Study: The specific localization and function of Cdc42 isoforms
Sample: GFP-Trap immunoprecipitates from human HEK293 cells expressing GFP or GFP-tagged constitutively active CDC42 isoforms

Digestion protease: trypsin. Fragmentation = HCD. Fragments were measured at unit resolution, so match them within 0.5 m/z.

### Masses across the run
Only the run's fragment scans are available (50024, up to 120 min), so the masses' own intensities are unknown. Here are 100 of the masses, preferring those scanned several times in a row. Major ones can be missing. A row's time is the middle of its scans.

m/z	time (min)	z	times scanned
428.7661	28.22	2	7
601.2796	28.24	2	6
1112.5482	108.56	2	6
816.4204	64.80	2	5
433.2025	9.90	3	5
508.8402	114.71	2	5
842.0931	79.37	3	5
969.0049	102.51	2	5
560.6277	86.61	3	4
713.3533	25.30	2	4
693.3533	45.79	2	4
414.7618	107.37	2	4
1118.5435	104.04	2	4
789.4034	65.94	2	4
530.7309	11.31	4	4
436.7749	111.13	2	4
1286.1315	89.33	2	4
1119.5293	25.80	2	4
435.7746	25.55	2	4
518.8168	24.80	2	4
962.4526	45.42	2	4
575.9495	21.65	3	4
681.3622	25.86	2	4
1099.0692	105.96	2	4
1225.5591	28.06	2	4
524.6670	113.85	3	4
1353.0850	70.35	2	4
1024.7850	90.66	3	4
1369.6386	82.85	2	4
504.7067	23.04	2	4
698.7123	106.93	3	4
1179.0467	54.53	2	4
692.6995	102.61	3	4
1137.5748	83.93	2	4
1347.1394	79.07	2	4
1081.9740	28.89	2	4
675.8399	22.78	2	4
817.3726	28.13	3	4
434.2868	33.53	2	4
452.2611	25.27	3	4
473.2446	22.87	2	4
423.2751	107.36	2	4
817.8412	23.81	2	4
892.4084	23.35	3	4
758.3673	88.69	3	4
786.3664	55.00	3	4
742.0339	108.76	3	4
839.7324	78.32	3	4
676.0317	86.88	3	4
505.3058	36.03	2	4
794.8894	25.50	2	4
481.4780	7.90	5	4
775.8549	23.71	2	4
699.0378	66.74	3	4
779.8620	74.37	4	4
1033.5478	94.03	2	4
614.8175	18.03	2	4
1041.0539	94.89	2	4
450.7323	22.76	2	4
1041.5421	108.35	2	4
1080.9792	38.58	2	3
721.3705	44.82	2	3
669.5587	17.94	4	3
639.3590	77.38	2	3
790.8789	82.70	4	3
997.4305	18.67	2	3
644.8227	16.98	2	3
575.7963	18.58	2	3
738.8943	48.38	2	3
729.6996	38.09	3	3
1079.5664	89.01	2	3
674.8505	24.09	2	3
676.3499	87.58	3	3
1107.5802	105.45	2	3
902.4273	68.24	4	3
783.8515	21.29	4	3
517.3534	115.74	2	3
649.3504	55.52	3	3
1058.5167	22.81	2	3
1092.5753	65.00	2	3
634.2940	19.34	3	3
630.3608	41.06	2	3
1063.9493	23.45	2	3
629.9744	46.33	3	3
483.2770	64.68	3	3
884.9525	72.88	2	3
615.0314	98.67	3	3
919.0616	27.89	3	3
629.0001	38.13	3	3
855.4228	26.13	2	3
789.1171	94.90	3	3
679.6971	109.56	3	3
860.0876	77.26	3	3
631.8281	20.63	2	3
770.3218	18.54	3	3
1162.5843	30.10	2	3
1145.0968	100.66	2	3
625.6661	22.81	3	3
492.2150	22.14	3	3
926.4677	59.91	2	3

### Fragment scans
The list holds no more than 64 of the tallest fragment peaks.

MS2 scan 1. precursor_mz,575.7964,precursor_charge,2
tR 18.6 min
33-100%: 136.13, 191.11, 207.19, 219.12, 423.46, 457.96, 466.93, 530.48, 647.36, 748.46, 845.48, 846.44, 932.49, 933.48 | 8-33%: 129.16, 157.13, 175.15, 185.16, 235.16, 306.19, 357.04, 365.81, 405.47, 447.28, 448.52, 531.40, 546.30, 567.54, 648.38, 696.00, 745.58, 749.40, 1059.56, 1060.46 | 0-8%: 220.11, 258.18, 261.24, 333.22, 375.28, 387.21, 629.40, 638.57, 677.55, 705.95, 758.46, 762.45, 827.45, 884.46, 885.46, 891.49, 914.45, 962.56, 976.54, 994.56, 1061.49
What each peak is: 175.15 [y_1 +R], 333.22 [y_3 +TG], 447.28 [y_4 +N], 546.30 [y_5 +V], 647.36 [y_6 +T], 748.46 [y_7 +T], 845.48 [y_8 +P], 423.46 [y_8++], 932.49 [y_9 +S], 466.93 [y_9++], 219.12 [b_2 +AF], 306.19 [b_3 +S], 976.54 [b_10], 157.13 [y_1-H2O], 629.40 [y_6-H2O], 365.81 [y_7-H2O++], 827.45 [y_8-H2O], 914.45 [y_9-H2O], 191.11 [a_2], 375.28 [a_4], 891.49 [a_9], 648.38 [y_6 13C], 749.40 [y_7 13C], 846.44 [y_8 13C], 933.48 [y_9 13C]
ID: AFSPTTVNTGR
Conf.: 99%
Protein: Protein transport protein Sec61 subunit alpha isoform 1 (SEC61A1, P61619)

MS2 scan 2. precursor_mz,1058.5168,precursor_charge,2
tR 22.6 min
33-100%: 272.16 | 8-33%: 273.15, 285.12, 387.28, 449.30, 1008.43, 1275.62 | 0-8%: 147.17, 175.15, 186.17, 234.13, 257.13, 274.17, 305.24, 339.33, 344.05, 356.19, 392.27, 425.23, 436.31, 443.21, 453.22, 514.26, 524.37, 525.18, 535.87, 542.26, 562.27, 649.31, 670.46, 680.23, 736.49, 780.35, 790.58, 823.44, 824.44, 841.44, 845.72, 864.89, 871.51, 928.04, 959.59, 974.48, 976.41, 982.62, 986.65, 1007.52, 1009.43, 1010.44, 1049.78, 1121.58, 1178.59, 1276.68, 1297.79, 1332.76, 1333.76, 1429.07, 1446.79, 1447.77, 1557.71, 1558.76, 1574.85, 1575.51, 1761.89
What each peak is: 147.17 [y_1 +K], 234.13 [y_2 +S], 305.24 [y_3 +A], 392.27 [y_4 +S], 449.30 [y_5 +G], 649.31 [y_7 +SI], 736.49 [y_8 +S], 1007.52 [y_11 +PSS], 1121.58 [y_13 +GG], 1178.59 [y_14 +G], 1275.62 [y_15 +P], 1332.76 [y_16 +G], 1446.79 [y_17 +N], 1574.85 [y_18 +Q], 186.17 [b_2 +NA], 285.12 [b_3 +V], 356.19 [b_4 +A], 443.21 [b_5 +S], 542.26 [b_6 +V], 670.46 [b_7 +Q], 841.44 [b_9 +NG], 1557.71 [y_18-NH3], 425.23 [b_5-H2O], 524.37 [b_6-H2O], 824.44 [b_9-NH3], 257.13 [a_3], 1049.78 [parent-H2O++], 1447.77 [y_17 13C], 1558.76 [y_18-NH3 13C]
ID: NAVASVQNGPGGGPSSSSIGSASK
Conf.: 99%
Protein: THO complex subunit 2 (THOC2, Q8NI27)

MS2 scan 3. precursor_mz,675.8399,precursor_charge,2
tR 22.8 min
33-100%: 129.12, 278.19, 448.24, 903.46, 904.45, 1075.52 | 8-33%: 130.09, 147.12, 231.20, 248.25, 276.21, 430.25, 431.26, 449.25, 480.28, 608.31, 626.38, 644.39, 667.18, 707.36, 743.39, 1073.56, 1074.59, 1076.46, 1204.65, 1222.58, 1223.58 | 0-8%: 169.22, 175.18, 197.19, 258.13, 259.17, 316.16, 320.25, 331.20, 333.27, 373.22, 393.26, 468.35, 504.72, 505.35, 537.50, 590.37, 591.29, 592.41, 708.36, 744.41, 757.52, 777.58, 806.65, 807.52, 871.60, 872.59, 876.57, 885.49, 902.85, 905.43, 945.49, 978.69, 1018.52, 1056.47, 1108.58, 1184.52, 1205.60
What each peak is: 147.12 [y_1 +K], 278.19 [y_2 +M], 393.26 [y_3 +D], 480.28 [y_4 +S], 608.31 [y_5 +Q], 707.36 [y_6 +V], 903.46 [y_8 +PV], 1018.52 [y_9 +D], 1075.52 [y_10 +G], 1222.58 [y_11 +F], 276.21 [b_2 +KF], 333.27 [b_3 +G], 448.24 [b_4 +D], 644.39 [b_6 +PV], 743.39 [b_7 +V], 871.60 [b_8 +Q], 1073.56 [b_10 +SD], 1204.65 [b_11 +M], 129.12 [y_1-H2O], 590.37 [y_5-H2O], 591.29 [y_5-NH3], 885.49 [y_8-H2O], 258.13 [b_2-H2O], 316.16 [b_3-NH3], 430.25 [b_4-H2O], 431.26 [b_4-NH3], 626.38 [b_6-H2O], 1056.47 [b_10-NH3], 248.25 [a_2], 667.18 [parent-H2O++], 449.25 [b_4 13C], 708.36 [y_6 13C], 744.41 [b_7 13C], 904.45 [y_8 13C], 1074.59 [b_10 13C], 1076.46 [y_10 13C], 1223.58 [y_11 13C]
ID: KFGDPVVQSDMK
Conf.: 99%
Protein: Heat shock 70 kDa protein 1A (HSPA1A, P0DMV8)

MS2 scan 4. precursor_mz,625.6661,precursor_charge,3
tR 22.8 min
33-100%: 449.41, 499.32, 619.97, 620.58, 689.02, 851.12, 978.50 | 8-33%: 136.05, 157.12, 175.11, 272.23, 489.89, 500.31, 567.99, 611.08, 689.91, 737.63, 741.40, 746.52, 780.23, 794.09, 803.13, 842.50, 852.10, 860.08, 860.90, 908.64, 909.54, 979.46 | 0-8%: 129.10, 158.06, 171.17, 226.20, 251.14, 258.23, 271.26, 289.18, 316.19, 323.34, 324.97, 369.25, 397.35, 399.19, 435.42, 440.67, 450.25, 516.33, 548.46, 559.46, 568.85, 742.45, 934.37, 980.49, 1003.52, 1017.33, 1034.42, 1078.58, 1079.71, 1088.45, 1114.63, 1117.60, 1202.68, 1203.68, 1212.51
What each peak is: 175.11 [y_1 +R], 289.18 [y_2 +N], 516.33 [y_4 +NL], 780.23 [y_6 +YT], 978.50 [y_8 +PT], 489.89 [y_8++], 689.02 [y_11++ +IER], 746.52 [y_12++ +D], 803.13 [y_13++ +L], 860.08 [y_14++ +N], 499.32 [b_4], 741.40 [b_6 +IE], 449.41 [b_7++ +R], 548.46 [b_9++ +PT], 737.63 [b_12++ +YTN], 851.12 [b_14++ +LN], 157.12 [y_1-H2O], 272.23 [y_2-NH3], 1078.58 [b_9-NH3], 129.10 [a_1], 794.09 [b_13++ or y_13-H2O++], 619.97 [parent-H2O+++], 136.05 [imm(Y)], 500.31 [b_4 13C], 742.45 [b_6 13C], 979.46 [y_8 13C], 1079.71 [b_9-NH3 13C]
ID: RNLDIERPTYTNLNR
Conf.: 99%
Protein: Tubulin alpha-1B chain (TUBA1B, P68363) (or a close relative)

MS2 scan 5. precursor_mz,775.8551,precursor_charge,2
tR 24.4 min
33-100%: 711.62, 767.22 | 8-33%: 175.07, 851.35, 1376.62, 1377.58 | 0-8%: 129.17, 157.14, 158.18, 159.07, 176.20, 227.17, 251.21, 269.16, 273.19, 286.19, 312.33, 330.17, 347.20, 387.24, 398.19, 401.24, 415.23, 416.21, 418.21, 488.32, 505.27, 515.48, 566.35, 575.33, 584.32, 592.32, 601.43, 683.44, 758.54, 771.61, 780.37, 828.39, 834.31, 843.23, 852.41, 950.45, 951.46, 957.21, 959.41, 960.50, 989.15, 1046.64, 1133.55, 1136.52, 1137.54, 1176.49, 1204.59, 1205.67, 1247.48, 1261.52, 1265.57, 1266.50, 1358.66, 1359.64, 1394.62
What each peak is: 175.07 [y_1 +R], 1265.57 [y_10], 1394.62 [y_11 +E], 1376.62 [b_11], 158.18 [y_1-NH3], 269.16 [b_2-NH3], 1358.66 [b_11-H2O], 767.22 [parent-H2O++], 1266.50 [y_10 13C]
ID: REKDVGM(+15.99)WNDER
Conf.: 95%
Protein: E-selectin (SELE, P16581)

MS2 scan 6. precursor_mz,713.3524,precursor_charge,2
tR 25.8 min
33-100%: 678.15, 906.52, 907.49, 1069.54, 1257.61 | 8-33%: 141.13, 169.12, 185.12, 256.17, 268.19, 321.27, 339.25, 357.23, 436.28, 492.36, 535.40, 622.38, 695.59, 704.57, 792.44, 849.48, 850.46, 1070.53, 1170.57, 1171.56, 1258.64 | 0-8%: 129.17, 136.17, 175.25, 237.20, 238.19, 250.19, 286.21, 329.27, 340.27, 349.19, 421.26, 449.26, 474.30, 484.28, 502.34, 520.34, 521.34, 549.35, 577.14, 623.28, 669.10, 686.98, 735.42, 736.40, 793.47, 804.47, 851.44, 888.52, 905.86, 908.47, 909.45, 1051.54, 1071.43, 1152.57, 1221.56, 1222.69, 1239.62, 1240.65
What each peak is: 175.25 [y_1 +R], 349.19 [y_3 +SS], 436.28 [y_4 +S], 535.40 [y_5 +V], 622.38 [y_6 +S], 735.42 [y_7 +L], 792.44 [y_8 +G], 849.48 [y_9 +G], 906.52 [y_10 +G], 1069.54 [y_11 +Y], 1170.57 [y_12 +T], 1257.61 [y_13 +S], 678.15 [y_14++ +P], 169.12 [b_2 +AP], 256.17 [b_3 +S], 357.23 [b_4 +T], 520.34 [b_5 +Y], 804.47 [b_9], 888.52 [y_10-H2O], 1051.54 [y_11-H2O], 1152.57 [y_12-H2O], 1239.62 [y_13-H2O], 238.19 [b_3-H2O], 339.25 [b_4-H2O], 502.34 [b_5-H2O], 141.13 [a_2], 329.27 [a_4], 492.36 [a_5], 549.35 [a_6], 704.57 [parent-H2O++], 136.17 [imm(Y)], 521.34 [b_5 13C], 623.28 [y_6 13C], 736.40 [y_7 13C], 793.47 [y_8 13C], 850.46 [y_9 13C], 907.49 [y_10 13C], 1070.53 [y_11 13C], 1171.56 [y_12 13C], 1258.64 [y_13 13C]
ID: APSTYGGGLSVSSSR
Conf.: 99%
Protein: Keratin, type I cytoskeletal 14 (KRT14, P02533) (or a close relative), a common contaminant

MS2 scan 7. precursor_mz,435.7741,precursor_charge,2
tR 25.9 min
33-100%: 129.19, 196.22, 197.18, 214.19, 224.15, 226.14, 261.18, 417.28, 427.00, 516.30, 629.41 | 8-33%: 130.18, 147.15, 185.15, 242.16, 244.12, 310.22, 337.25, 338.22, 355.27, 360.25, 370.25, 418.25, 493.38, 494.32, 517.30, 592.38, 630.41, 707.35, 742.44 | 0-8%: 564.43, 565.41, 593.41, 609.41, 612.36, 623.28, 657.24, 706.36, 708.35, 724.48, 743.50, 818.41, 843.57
What each peak is: 147.15 [y_1 +K], 261.18 [y_2 +N], 360.25 [y_3 +V], 417.28 [y_4 +G], 516.30 [y_5 +V], 629.41 [y_6 +I], 742.44 [y_7 +L], 242.16 [b_2 +QL], 355.27 [b_3 +I], 724.48 [b_7], 129.19 [y_1-H2O], 244.12 [y_2-NH3], 612.36 [y_6-NH3], 224.15 [b_2-H2O], 337.25 [b_3-H2O], 338.22 [b_3-NH3], 493.38 [b_5-H2O], 592.38 [b_6-H2O], 706.36 [b_7-H2O], 707.35 [b_7-NH3], 214.19 [a_2], 427.00 [parent-H2O++], 418.25 [y_4 13C], 517.30 [y_5 13C], 630.41 [y_6 13C], 708.35 [b_7-NH3 13C], 743.50 [y_7 13C]
ID: QLIVGVNK
Conf.: 98%
Protein: Elongation factor 1-alpha 1 (EEF1A1, P68104) (or a close relative)

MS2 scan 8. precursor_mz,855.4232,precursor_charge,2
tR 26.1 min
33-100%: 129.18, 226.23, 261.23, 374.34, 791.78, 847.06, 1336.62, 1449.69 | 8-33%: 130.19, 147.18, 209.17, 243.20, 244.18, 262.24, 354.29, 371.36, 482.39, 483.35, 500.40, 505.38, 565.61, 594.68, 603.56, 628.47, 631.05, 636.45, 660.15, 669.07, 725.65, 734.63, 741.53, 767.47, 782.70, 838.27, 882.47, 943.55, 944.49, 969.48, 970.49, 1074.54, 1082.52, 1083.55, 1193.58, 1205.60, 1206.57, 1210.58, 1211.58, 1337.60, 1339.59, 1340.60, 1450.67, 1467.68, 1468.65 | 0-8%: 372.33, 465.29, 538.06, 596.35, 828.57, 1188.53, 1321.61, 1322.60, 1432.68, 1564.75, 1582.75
What each peak is: 147.18 [y_1 +K], 261.23 [y_2 +N], 374.34 [y_3 +I], 505.38 [y_4 +M], 636.45 [y_5 +M], 767.47 [y_6 +M], 882.47 [y_7 +D], 969.48 [y_8 +S], 1082.52 [y_9 +L], 1210.58 [y_10 +Q], 1339.59 [y_11 +E], 1467.68 [y_12 +K], 734.63 [y_12++], 791.78 [y_13++ +N], 243.20 [b_2 +KN], 371.36 [b_3 +K], 500.40 [b_4 +E], 628.47 [b_5 +Q], 741.53 [b_6 +L], 828.57 [b_7 +S], 943.55 [b_8 +D], 1074.54 [b_9 +M], 538.06 [b_9++], 1205.60 [b_10 +M], 603.56 [b_10++], 1336.62 [b_11 +M], 669.07 [b_11++], 1449.69 [b_12 +I], 129.18 [y_1-H2O], 1193.58 [y_10-NH3], 1321.61 [y_11-H2O], 1564.75 [y_13-NH3], 226.23 [b_2-NH3], 354.29 [b_3-NH3], 482.39 [b_4-H2O], 1188.53 [b_10-NH3], 1432.68 [b_12-NH3], 725.65 [b_12++ or y_12-H2O++], 782.70 [b_13++ or y_13-H2O++], 944.49 [b_8 13C], 970.49 [y_8 13C], 1083.55 [y_9 13C], 1206.57 [b_10 13C], 1211.58 [y_10 13C], 1337.60 [b_11 13C], 1340.60 [y_11 13C], 1450.67 [b_12 13C], 1468.65 [y_12 13C]
ID: KNKEQLSDMMMINK
Conf.: 99%
Protein: Ras GTPase-activating-like protein IQGAP1 (IQGAP1, P46940)

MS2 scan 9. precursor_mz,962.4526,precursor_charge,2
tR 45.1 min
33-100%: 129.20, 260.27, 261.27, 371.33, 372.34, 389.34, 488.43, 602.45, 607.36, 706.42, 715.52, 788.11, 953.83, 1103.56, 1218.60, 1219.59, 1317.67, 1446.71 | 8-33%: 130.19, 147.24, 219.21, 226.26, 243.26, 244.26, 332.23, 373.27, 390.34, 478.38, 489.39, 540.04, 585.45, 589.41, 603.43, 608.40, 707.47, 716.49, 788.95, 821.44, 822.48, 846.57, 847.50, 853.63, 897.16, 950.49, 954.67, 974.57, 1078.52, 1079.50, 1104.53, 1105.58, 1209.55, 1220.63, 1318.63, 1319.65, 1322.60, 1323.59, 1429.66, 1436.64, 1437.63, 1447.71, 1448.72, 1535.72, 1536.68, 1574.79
What each peak is: 147.24 [y_1 +K], 261.27 [y_2 +N], 389.34 [y_3 +Q], 488.43 [y_4 +V], 602.45 [y_5 +N], 715.52 [y_6 +L], 846.57 [y_7 +M], 974.57 [y_8 +Q], 1103.56 [y_9 +E], 1218.60 [y_10 +D], 1317.67 [y_11 +V], 1446.71 [y_12 +E], 1574.79 [y_13 +K], 788.11 [y_13++], 853.63 [y_14++ +M], 897.16 [y_15++ +S], 219.21 [b_2 +MS], 478.38 [b_4 +MK], 607.36 [b_5 +E], 706.42 [b_6 +V], 821.44 [b_7 +D], 950.49 [b_8 +E], 1078.52 [b_9 +Q], 540.04 [b_9++], 1209.55 [b_10 +M], 1322.60 [b_11 +L], 1436.64 [b_12 +N], 1535.72 [b_13 +V], 129.20 [y_1-H2O], 243.26 [y_2-H2O], 244.26 [y_2-NH3], 371.33 [y_3-H2O], 372.34 [y_3-NH3], 585.45 [y_5-NH3], 332.23 [b_3-H2O], 589.41 [b_5-H2O], 953.83 [parent-H2O++], 373.27 [y_3-NH3 13C], 390.34 [y_3 13C], 489.39 [y_4 13C], 603.43 [y_5 13C], 608.40 [b_5 13C], 707.47 [b_6 13C], 716.49 [y_6 13C], 822.48 [b_7 13C], 847.50 [y_7 13C], 1079.50 [b_9 13C], 1104.53 [y_9 13C], 1219.59 [y_10 13C], 1318.63 [y_11 13C], 1323.59 [b_11 13C], 1437.63 [b_12 13C], 1447.71 [y_12 13C], 1536.68 [b_13 13C]
ID: MSMKEVDEQMLNVQNK
Conf.: 99%
Protein: Tubulin beta chain (TUBB, P07437) (or a close relative)

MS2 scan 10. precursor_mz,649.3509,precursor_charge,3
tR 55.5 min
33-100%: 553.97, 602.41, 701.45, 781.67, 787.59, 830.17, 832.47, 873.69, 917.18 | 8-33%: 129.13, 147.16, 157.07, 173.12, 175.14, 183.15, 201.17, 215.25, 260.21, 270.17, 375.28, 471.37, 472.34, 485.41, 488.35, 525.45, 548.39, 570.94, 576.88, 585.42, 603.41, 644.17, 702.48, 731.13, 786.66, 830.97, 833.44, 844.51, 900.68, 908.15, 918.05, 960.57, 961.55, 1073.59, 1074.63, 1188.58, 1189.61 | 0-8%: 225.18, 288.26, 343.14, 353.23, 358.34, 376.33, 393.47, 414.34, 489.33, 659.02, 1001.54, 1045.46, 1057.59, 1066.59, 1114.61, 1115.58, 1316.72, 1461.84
What each peak is: 175.14 [y_1 +R], 375.28 [y_3 +SL], 488.35 [y_4 +I], 602.41 [y_5 +N], 701.45 [y_6 +V], 832.47 [y_7 +M], 960.57 [y_8 +Q], 1073.59 [y_9 +L], 1188.58 [y_10 +D], 1316.72 [y_11 +K], 659.02 [y_11++], 731.13 [y_13++ +GS], 781.67 [y_14++ +T], 553.97 [y_15+++ +P], 873.69 [y_16++ +S], 917.18 [y_17++ +S], 201.17 [b_2 +IS], 1114.61 [b_11], 786.66 [b_15++], 157.07 [y_1-H2O], 358.34 [y_3-NH3], 471.37 [y_4-NH3], 585.42 [y_5-NH3], 908.15 [y_17-H2O++], 183.15 [b_2-H2O], 173.12 [a_2], 260.21 [a_3], 270.17 [b_3-H2O or y_2-H2O], 830.17 [y_15++ or b_16++], 376.33 [y_3 13C], 489.33 [y_4 13C], 603.41 [y_5 13C], 833.44 [y_7 13C], 961.55 [y_8 13C], 1189.61 [y_10 13C]
ID: ISSPTGSKDLQMVNISLR
Conf.: 99%
Protein: Prohibitin-2 (PHB2, Q99623)

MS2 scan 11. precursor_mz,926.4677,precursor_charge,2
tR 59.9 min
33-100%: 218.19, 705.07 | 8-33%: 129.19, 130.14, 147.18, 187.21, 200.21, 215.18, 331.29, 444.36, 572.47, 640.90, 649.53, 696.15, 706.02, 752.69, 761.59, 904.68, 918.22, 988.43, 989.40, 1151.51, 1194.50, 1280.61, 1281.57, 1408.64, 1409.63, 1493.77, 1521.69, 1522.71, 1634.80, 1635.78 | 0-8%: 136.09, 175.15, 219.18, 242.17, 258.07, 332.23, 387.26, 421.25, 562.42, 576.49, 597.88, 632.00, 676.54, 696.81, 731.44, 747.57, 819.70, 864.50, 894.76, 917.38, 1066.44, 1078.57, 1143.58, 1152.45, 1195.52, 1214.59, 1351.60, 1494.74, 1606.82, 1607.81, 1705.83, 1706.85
What each peak is: 147.18 [y_1 +K], 218.19 [y_2 +A], 331.29 [y_3 +I], 444.36 [y_4 +L], 572.47 [y_5 +Q], 864.50 [y_7 +YE], 819.70 [y_13++], 215.18 [b_2 +TL], 731.44 [b_6], 988.43 [b_8 +QE], 1151.51 [b_9 +Y], 576.49 [b_9++], 1280.61 [b_10 +E], 640.90 [b_10++], 1408.64 [b_11 +Q], 1521.69 [b_12 +L], 761.59 [b_12++], 1634.80 [b_13 +I], 1705.83 [b_14 +A], 129.19 [y_1-H2O], 200.21 [y_2-H2O], 187.21 [a_2], 1493.77 [a_12], 1606.82 [a_13], 705.07 [y_11++ or b_11++], 136.09 [imm(Y)], 989.40 [b_8 13C], 1152.45 [b_9 13C], 1281.57 [b_10 13C], 1409.63 [b_11 13C], 1522.71 [b_12 13C], 1635.78 [b_13 13C], 1706.85 [b_14 13C]
ID: TLNDMRQEYEQLIAK
Conf.: 99%
Protein: Keratin, type I cytoskeletal 9 (KRT9, P35527) (or a close relative), a common contaminant

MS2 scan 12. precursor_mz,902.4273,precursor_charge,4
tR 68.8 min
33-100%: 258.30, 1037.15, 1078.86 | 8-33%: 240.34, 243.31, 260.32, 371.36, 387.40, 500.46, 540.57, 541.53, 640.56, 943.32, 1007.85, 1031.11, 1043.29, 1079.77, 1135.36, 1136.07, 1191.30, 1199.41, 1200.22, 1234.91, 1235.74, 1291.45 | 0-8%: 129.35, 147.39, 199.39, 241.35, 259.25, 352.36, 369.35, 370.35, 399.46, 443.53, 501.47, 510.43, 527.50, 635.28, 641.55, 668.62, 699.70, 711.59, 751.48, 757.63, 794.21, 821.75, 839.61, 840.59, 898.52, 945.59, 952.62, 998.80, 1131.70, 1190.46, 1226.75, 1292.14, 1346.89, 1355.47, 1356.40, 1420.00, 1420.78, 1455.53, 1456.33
What each peak is: 147.39 [y_1 +K], 443.53 [y_4 +PAQ], 540.57 [y_5 +P], 668.62 [y_6 +K], 945.59 [y_8 +NY], 1131.70 [y_10 +SV], 699.70 [y_12++ +EH], 821.75 [y_14++ +ED], 943.32 [y_16++ +NE], 1007.85 [y_17++ +E], 1043.29 [y_18++ +A], 1078.86 [y_19++ +A], 1135.36 [y_20++ +I], 1199.41 [y_21++ +Q], 1234.91 [y_22++ +A], 1291.45 [y_23++ +L], 1355.47 [y_24++ +Q], 1420.00 [y_25++ +E], 1455.53 [y_26++ +A], 243.31 [b_2 +(+42.01)-AE], 371.36 [b_3 +Q], 500.46 [b_4 +E], 898.52 [b_8], 258.30 [y_2-NH3], 501.47 [b_4 13C], 541.53 [y_5 13C]
ID: (+42.01)-AEQEPTAEQLAQIAAENEEDEHSVNYKPPAQK
Conf.: 99%
Protein: Rho GDP-dissociation inhibitor 1 (ARHGDIA, P52565)

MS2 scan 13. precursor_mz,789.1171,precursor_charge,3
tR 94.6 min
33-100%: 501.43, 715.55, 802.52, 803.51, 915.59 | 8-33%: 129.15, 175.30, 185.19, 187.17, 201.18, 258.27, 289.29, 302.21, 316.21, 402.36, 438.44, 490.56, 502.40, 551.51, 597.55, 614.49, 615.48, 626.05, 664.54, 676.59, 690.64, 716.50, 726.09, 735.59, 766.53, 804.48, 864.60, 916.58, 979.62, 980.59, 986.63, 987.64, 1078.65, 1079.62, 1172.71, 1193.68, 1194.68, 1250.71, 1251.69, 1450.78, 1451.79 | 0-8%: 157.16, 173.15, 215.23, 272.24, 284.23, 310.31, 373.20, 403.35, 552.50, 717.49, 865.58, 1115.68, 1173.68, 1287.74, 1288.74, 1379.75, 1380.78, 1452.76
What each peak is: 175.30 [y_1 +R], 289.29 [y_2 +N], 402.36 [y_3 +L], 501.43 [y_4 +V], 614.49 [y_5 +L], 715.55 [y_6 +T], 802.52 [y_7 +S], 915.59 [y_8 +L], 986.63 [y_9 +A], 1115.68 [y_10 +E], 1172.71 [y_11 +G], 1287.74 [y_12 +D], 438.44 [b_4], 551.51 [b_5 +I], 664.54 [b_6 +I], 735.59 [b_7 +A], 864.60 [b_8 +E], 979.62 [b_9 +D], 490.56 [b_9++], 1078.65 [b_10 +V], 1193.68 [b_11 +D], 597.55 [b_11++], 1250.71 [b_12 +G], 626.05 [b_12++], 1379.75 [b_13 +E], 690.64 [b_13++], 1450.78 [b_14 +A], 726.09 [b_14++], 157.16 [y_1-H2O], 272.24 [y_2-NH3], 403.35 [y_3 13C], 502.40 [y_4 13C], 552.50 [b_5 13C], 615.48 [y_5 13C], 716.50 [y_6 13C], 803.51 [y_7 13C], 865.58 [b_8 13C], 916.58 [y_8 13C], 980.59 [b_9 13C], 987.64 [y_9 13C], 1173.68 [y_11 13C], 1194.68 [b_11 13C], 1251.69 [b_12 13C], 1288.74 [y_12 13C], 1380.78 [b_13 13C], 1451.79 [b_14 13C]
ID: KPLVIIAEDVDGEALSTLVLNR
Conf.: 99%
Protein: 60 kDa heat shock protein, mitochondrial (HSPD1, P10809)

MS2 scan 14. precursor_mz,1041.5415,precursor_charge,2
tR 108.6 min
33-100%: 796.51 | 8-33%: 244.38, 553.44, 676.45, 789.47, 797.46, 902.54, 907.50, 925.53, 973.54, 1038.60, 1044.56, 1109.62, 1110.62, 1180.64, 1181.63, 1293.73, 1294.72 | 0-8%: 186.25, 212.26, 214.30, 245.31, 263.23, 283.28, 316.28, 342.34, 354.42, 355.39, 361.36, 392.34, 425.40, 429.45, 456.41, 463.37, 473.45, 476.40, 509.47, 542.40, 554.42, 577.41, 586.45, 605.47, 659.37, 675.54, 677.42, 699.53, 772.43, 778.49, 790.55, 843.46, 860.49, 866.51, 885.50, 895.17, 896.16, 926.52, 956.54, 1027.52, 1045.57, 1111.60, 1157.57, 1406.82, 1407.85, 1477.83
What each peak is: 244.38 [y_2 +PK], 473.45 [y_4 +TQ], 699.53 [y_6 +PE], 796.51 [y_7 +P], 925.53 [y_8 +E], 1038.60 [y_9 +L], 1109.62 [y_10 +A], 1180.64 [y_11 +A], 1293.73 [y_12 +L], 1406.82 [y_13 +I], 1477.83 [y_14 +A], 214.30 [b_2 +NV], 361.36 [b_3 +F], 476.40 [b_4 +D], 605.47 [b_5 +E], 676.45 [b_6 +A], 789.47 [b_7 +I], 902.54 [b_8 +L], 973.54 [b_9 +A], 1044.56 [b_10 +A], 1157.57 [b_11 +L], 456.41 [y_4-NH3], 778.49 [y_7-H2O], 907.50 [y_8-H2O], 659.37 [b_6-NH3], 772.43 [b_7-NH3], 885.50 [b_8-NH3], 956.54 [b_9-NH3], 1027.52 [b_10-NH3], 186.25 [a_2], 577.41 [a_5], 677.42 [b_6 13C], 790.55 [b_7 13C], 797.46 [y_7 13C], 926.52 [y_8 13C], 1045.57 [b_10 13C], 1110.62 [y_10 13C], 1181.63 [y_11 13C], 1294.72 [y_12 13C], 1407.85 [y_13 13C]
ID: NVFDEAILAALEPPETQPK
Conf.: 99%
Protein: a variant or close relative of Cell division control protein 42 homolog (CDC42, P60953)

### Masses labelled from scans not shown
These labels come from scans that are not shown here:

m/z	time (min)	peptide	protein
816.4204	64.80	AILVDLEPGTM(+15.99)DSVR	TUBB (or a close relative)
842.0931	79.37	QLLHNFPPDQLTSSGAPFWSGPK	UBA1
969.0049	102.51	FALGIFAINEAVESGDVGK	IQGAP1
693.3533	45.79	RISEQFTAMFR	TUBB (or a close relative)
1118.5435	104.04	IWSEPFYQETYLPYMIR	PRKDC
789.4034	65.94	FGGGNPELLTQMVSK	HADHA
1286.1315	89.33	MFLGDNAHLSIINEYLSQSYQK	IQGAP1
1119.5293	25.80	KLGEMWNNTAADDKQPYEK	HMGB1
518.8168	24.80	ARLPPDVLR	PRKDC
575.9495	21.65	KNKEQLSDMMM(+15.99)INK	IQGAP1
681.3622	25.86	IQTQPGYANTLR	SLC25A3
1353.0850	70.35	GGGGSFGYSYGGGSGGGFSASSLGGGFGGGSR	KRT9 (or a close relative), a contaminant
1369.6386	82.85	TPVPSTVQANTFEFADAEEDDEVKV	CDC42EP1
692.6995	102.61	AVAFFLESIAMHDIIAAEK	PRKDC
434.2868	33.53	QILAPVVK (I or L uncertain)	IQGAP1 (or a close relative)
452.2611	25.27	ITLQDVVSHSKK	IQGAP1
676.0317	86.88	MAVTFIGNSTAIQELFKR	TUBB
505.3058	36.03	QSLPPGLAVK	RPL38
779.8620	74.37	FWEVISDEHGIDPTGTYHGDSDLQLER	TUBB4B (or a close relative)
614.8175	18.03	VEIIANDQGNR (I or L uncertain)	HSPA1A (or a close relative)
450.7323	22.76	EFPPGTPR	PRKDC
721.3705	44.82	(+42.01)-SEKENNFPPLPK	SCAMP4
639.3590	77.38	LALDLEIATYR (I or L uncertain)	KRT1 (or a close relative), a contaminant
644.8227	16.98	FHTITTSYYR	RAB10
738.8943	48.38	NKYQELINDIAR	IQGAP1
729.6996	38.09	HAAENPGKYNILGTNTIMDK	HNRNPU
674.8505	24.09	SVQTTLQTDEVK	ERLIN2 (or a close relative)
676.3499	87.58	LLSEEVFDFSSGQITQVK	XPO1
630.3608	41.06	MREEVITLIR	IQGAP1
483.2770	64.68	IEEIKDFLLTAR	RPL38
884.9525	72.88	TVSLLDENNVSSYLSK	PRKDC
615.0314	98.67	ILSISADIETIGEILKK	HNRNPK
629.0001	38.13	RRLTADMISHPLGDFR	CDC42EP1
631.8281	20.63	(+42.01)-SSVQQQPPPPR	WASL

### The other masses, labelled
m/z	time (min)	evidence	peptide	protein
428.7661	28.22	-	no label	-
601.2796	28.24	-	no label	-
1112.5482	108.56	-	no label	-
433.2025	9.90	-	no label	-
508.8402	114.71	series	likely an ethoxylated polymer, in a series with steps of C2H4O	-
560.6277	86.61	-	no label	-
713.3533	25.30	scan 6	APSTYGGGLSVSSSR	KRT14 (or a close relative), a contaminant
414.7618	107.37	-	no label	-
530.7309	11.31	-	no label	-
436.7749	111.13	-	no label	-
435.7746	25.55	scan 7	QLIVGVNK	EEF1A1 (or a close relative)
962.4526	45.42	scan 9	MSMKEVDEQMLNVQNK	TUBB (or a close relative)
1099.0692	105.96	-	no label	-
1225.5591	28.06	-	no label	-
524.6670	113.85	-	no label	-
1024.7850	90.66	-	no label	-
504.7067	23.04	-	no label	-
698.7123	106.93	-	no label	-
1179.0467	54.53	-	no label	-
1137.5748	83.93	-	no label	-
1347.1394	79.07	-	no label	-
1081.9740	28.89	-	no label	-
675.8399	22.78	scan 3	KFGDPVVQSDMK	HSPA1A
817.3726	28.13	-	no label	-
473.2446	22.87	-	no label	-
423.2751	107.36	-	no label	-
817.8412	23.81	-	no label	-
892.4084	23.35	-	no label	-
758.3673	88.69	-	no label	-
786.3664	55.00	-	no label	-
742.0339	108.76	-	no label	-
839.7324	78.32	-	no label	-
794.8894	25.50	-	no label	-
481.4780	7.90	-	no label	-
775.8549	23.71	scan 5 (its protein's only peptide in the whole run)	REKDVGM(+15.99)WNDER	SELE (rests on one peptide)
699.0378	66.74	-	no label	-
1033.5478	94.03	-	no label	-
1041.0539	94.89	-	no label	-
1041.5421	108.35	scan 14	NVFDEAILAALEPPETQPK	a variant or close relative of CDC42
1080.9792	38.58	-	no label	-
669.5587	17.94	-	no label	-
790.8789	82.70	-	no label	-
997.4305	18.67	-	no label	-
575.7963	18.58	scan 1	AFSPTTVNTGR	SEC61A1
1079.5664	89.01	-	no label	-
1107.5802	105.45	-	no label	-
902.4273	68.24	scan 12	(+42.01)-AEQEPTAEQLAQIAAENEEDEHSVNYKPPAQK	ARHGDIA
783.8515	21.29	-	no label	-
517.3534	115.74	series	likely an ethoxylated polymer, in a series with steps of C2H4O	-
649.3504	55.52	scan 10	ISSPTGSKDLQMVNISLR	PHB2
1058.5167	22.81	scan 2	NAVASVQNGPGGGPSSSSIGSASK	THOC2
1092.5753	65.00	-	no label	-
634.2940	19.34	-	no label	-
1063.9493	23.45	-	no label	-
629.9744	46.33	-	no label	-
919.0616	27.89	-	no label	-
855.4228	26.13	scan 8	KNKEQLSDMMMINK	IQGAP1
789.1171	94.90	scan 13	KPLVIIAEDVDGEALSTLVLNR	HSPD1
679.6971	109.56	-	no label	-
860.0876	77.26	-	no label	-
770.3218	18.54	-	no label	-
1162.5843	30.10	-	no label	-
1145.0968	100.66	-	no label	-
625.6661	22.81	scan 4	RNLDIERPTYTNLNR	TUBA1B (or a close relative)
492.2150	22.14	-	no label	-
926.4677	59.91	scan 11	TLNDMRQEYEQLIAK	KRT9 (or a close relative), a contaminant

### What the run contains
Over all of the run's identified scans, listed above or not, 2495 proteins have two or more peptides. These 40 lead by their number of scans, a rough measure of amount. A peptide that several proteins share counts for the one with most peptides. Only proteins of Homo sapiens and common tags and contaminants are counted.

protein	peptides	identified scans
Ras GTPase-activating-like protein IQGAP1 (IQGAP1, P46940)	135	494
Cell division control protein 42 homolog (CDC42, P60953)	33	452
DNA-dependent protein kinase catalytic subunit (PRKDC, P78527)	235	440
Tubulin beta chain (TUBB, P07437)	41	268
Ras GTPase-activating-like protein IQGAP2 (IQGAP2, Q13576)	100	179
Elongation factor 1-alpha 1 (EEF1A1, P68104) (or a close relative)	33	166
Tubulin alpha-1B chain (TUBA1B, P68363) (or a close relative)	37	159
Stalled ribosome sensor GCN1 (GCN1, Q92616)	102	155
Cytoplasmic dynein 1 heavy chain 1 (DYNC1H1, Q14204)	110	140
Rho GDP-dissociation inhibitor 1 (ARHGDIA, P52565)	17	111
Serine/threonine-protein kinase MRCK alpha (CDC42BPA, Q5VT25)	69	110
Fatty acid synthase (FASN, P49327)	77	106
Serine/threonine-protein kinase MRCK beta (CDC42BPB, Q9Y5S2)	68	106
Midasin (MDN1, Q9NU22)	86	105
Ras GTPase-activating-like protein IQGAP3 (IQGAP3, Q86VI3)	69	103
Keratin, type I cytoskeletal 9 (KRT9, P35527), a common contaminant	34	97
Heat shock protein HSP 90-beta (HSP90AB1, P08238)	46	94
Serine/threonine-protein kinase mTOR (MTOR, P42345)	66	88
Importin-5 (IPO5, O00410)	47	88
Keratin, type II cytoskeletal 1 (KRT1, P04264), a common contaminant	40	88
Actin, cytoplasmic 2 (ACTG1, P63261) (or a close relative)	22	88
Cdc42 effector protein 1 (CDC42EP1, Q00587)	25	83
ADP/ATP translocase 2 (SLC25A5, P05141)	28	80
Myosin-9 (MYH9, P35579)	63	78
Bifunctional glutamate/proline--tRNA ligase (EPRS1, P07814)	51	78
Exportin-1 (XPO1, O14980)	46	78
Myosin light polypeptide 6 (MYL6, P60660)	22	76
Elongation factor 2 (EEF2, P13639)	41	72
60 kDa heat shock protein, mitochondrial (HSPD1, P10809)	36	72
Multifunctional protein CAD (CAD, P27708)	56	71
Heat shock 70 kDa protein 1A (HSPA1A, P0DMV8)	36	71
Ubiquitin-like modifier-activating enzyme 1 (UBA1, P22314)	36	70
Clathrin heavy chain 1 (CLTC, Q00610)	50	69
Poly [ADP-ribose] polymerase 1 (PARP1, P09874)	43	68
Dynamin-binding protein (DNMBP, Q6XZF7)	48	65
Proteasome adapter and scaffold protein ECM29 (ECPAS, Q5VYK3)	48	64
Leucine-rich PPR motif-containing protein, mitochondrial (LRPPRC, P42704)	46	63
Trifunctional purine biosynthetic protein adenosine-3 (GART, P22102)	38	61
Sodium/potassium-transporting ATPase subunit alpha-1 (ATP1A1, P05023)	39	60
ATP synthase F(1) complex subunit alpha, mitochondrial (ATP5F1A, P25705)	33	58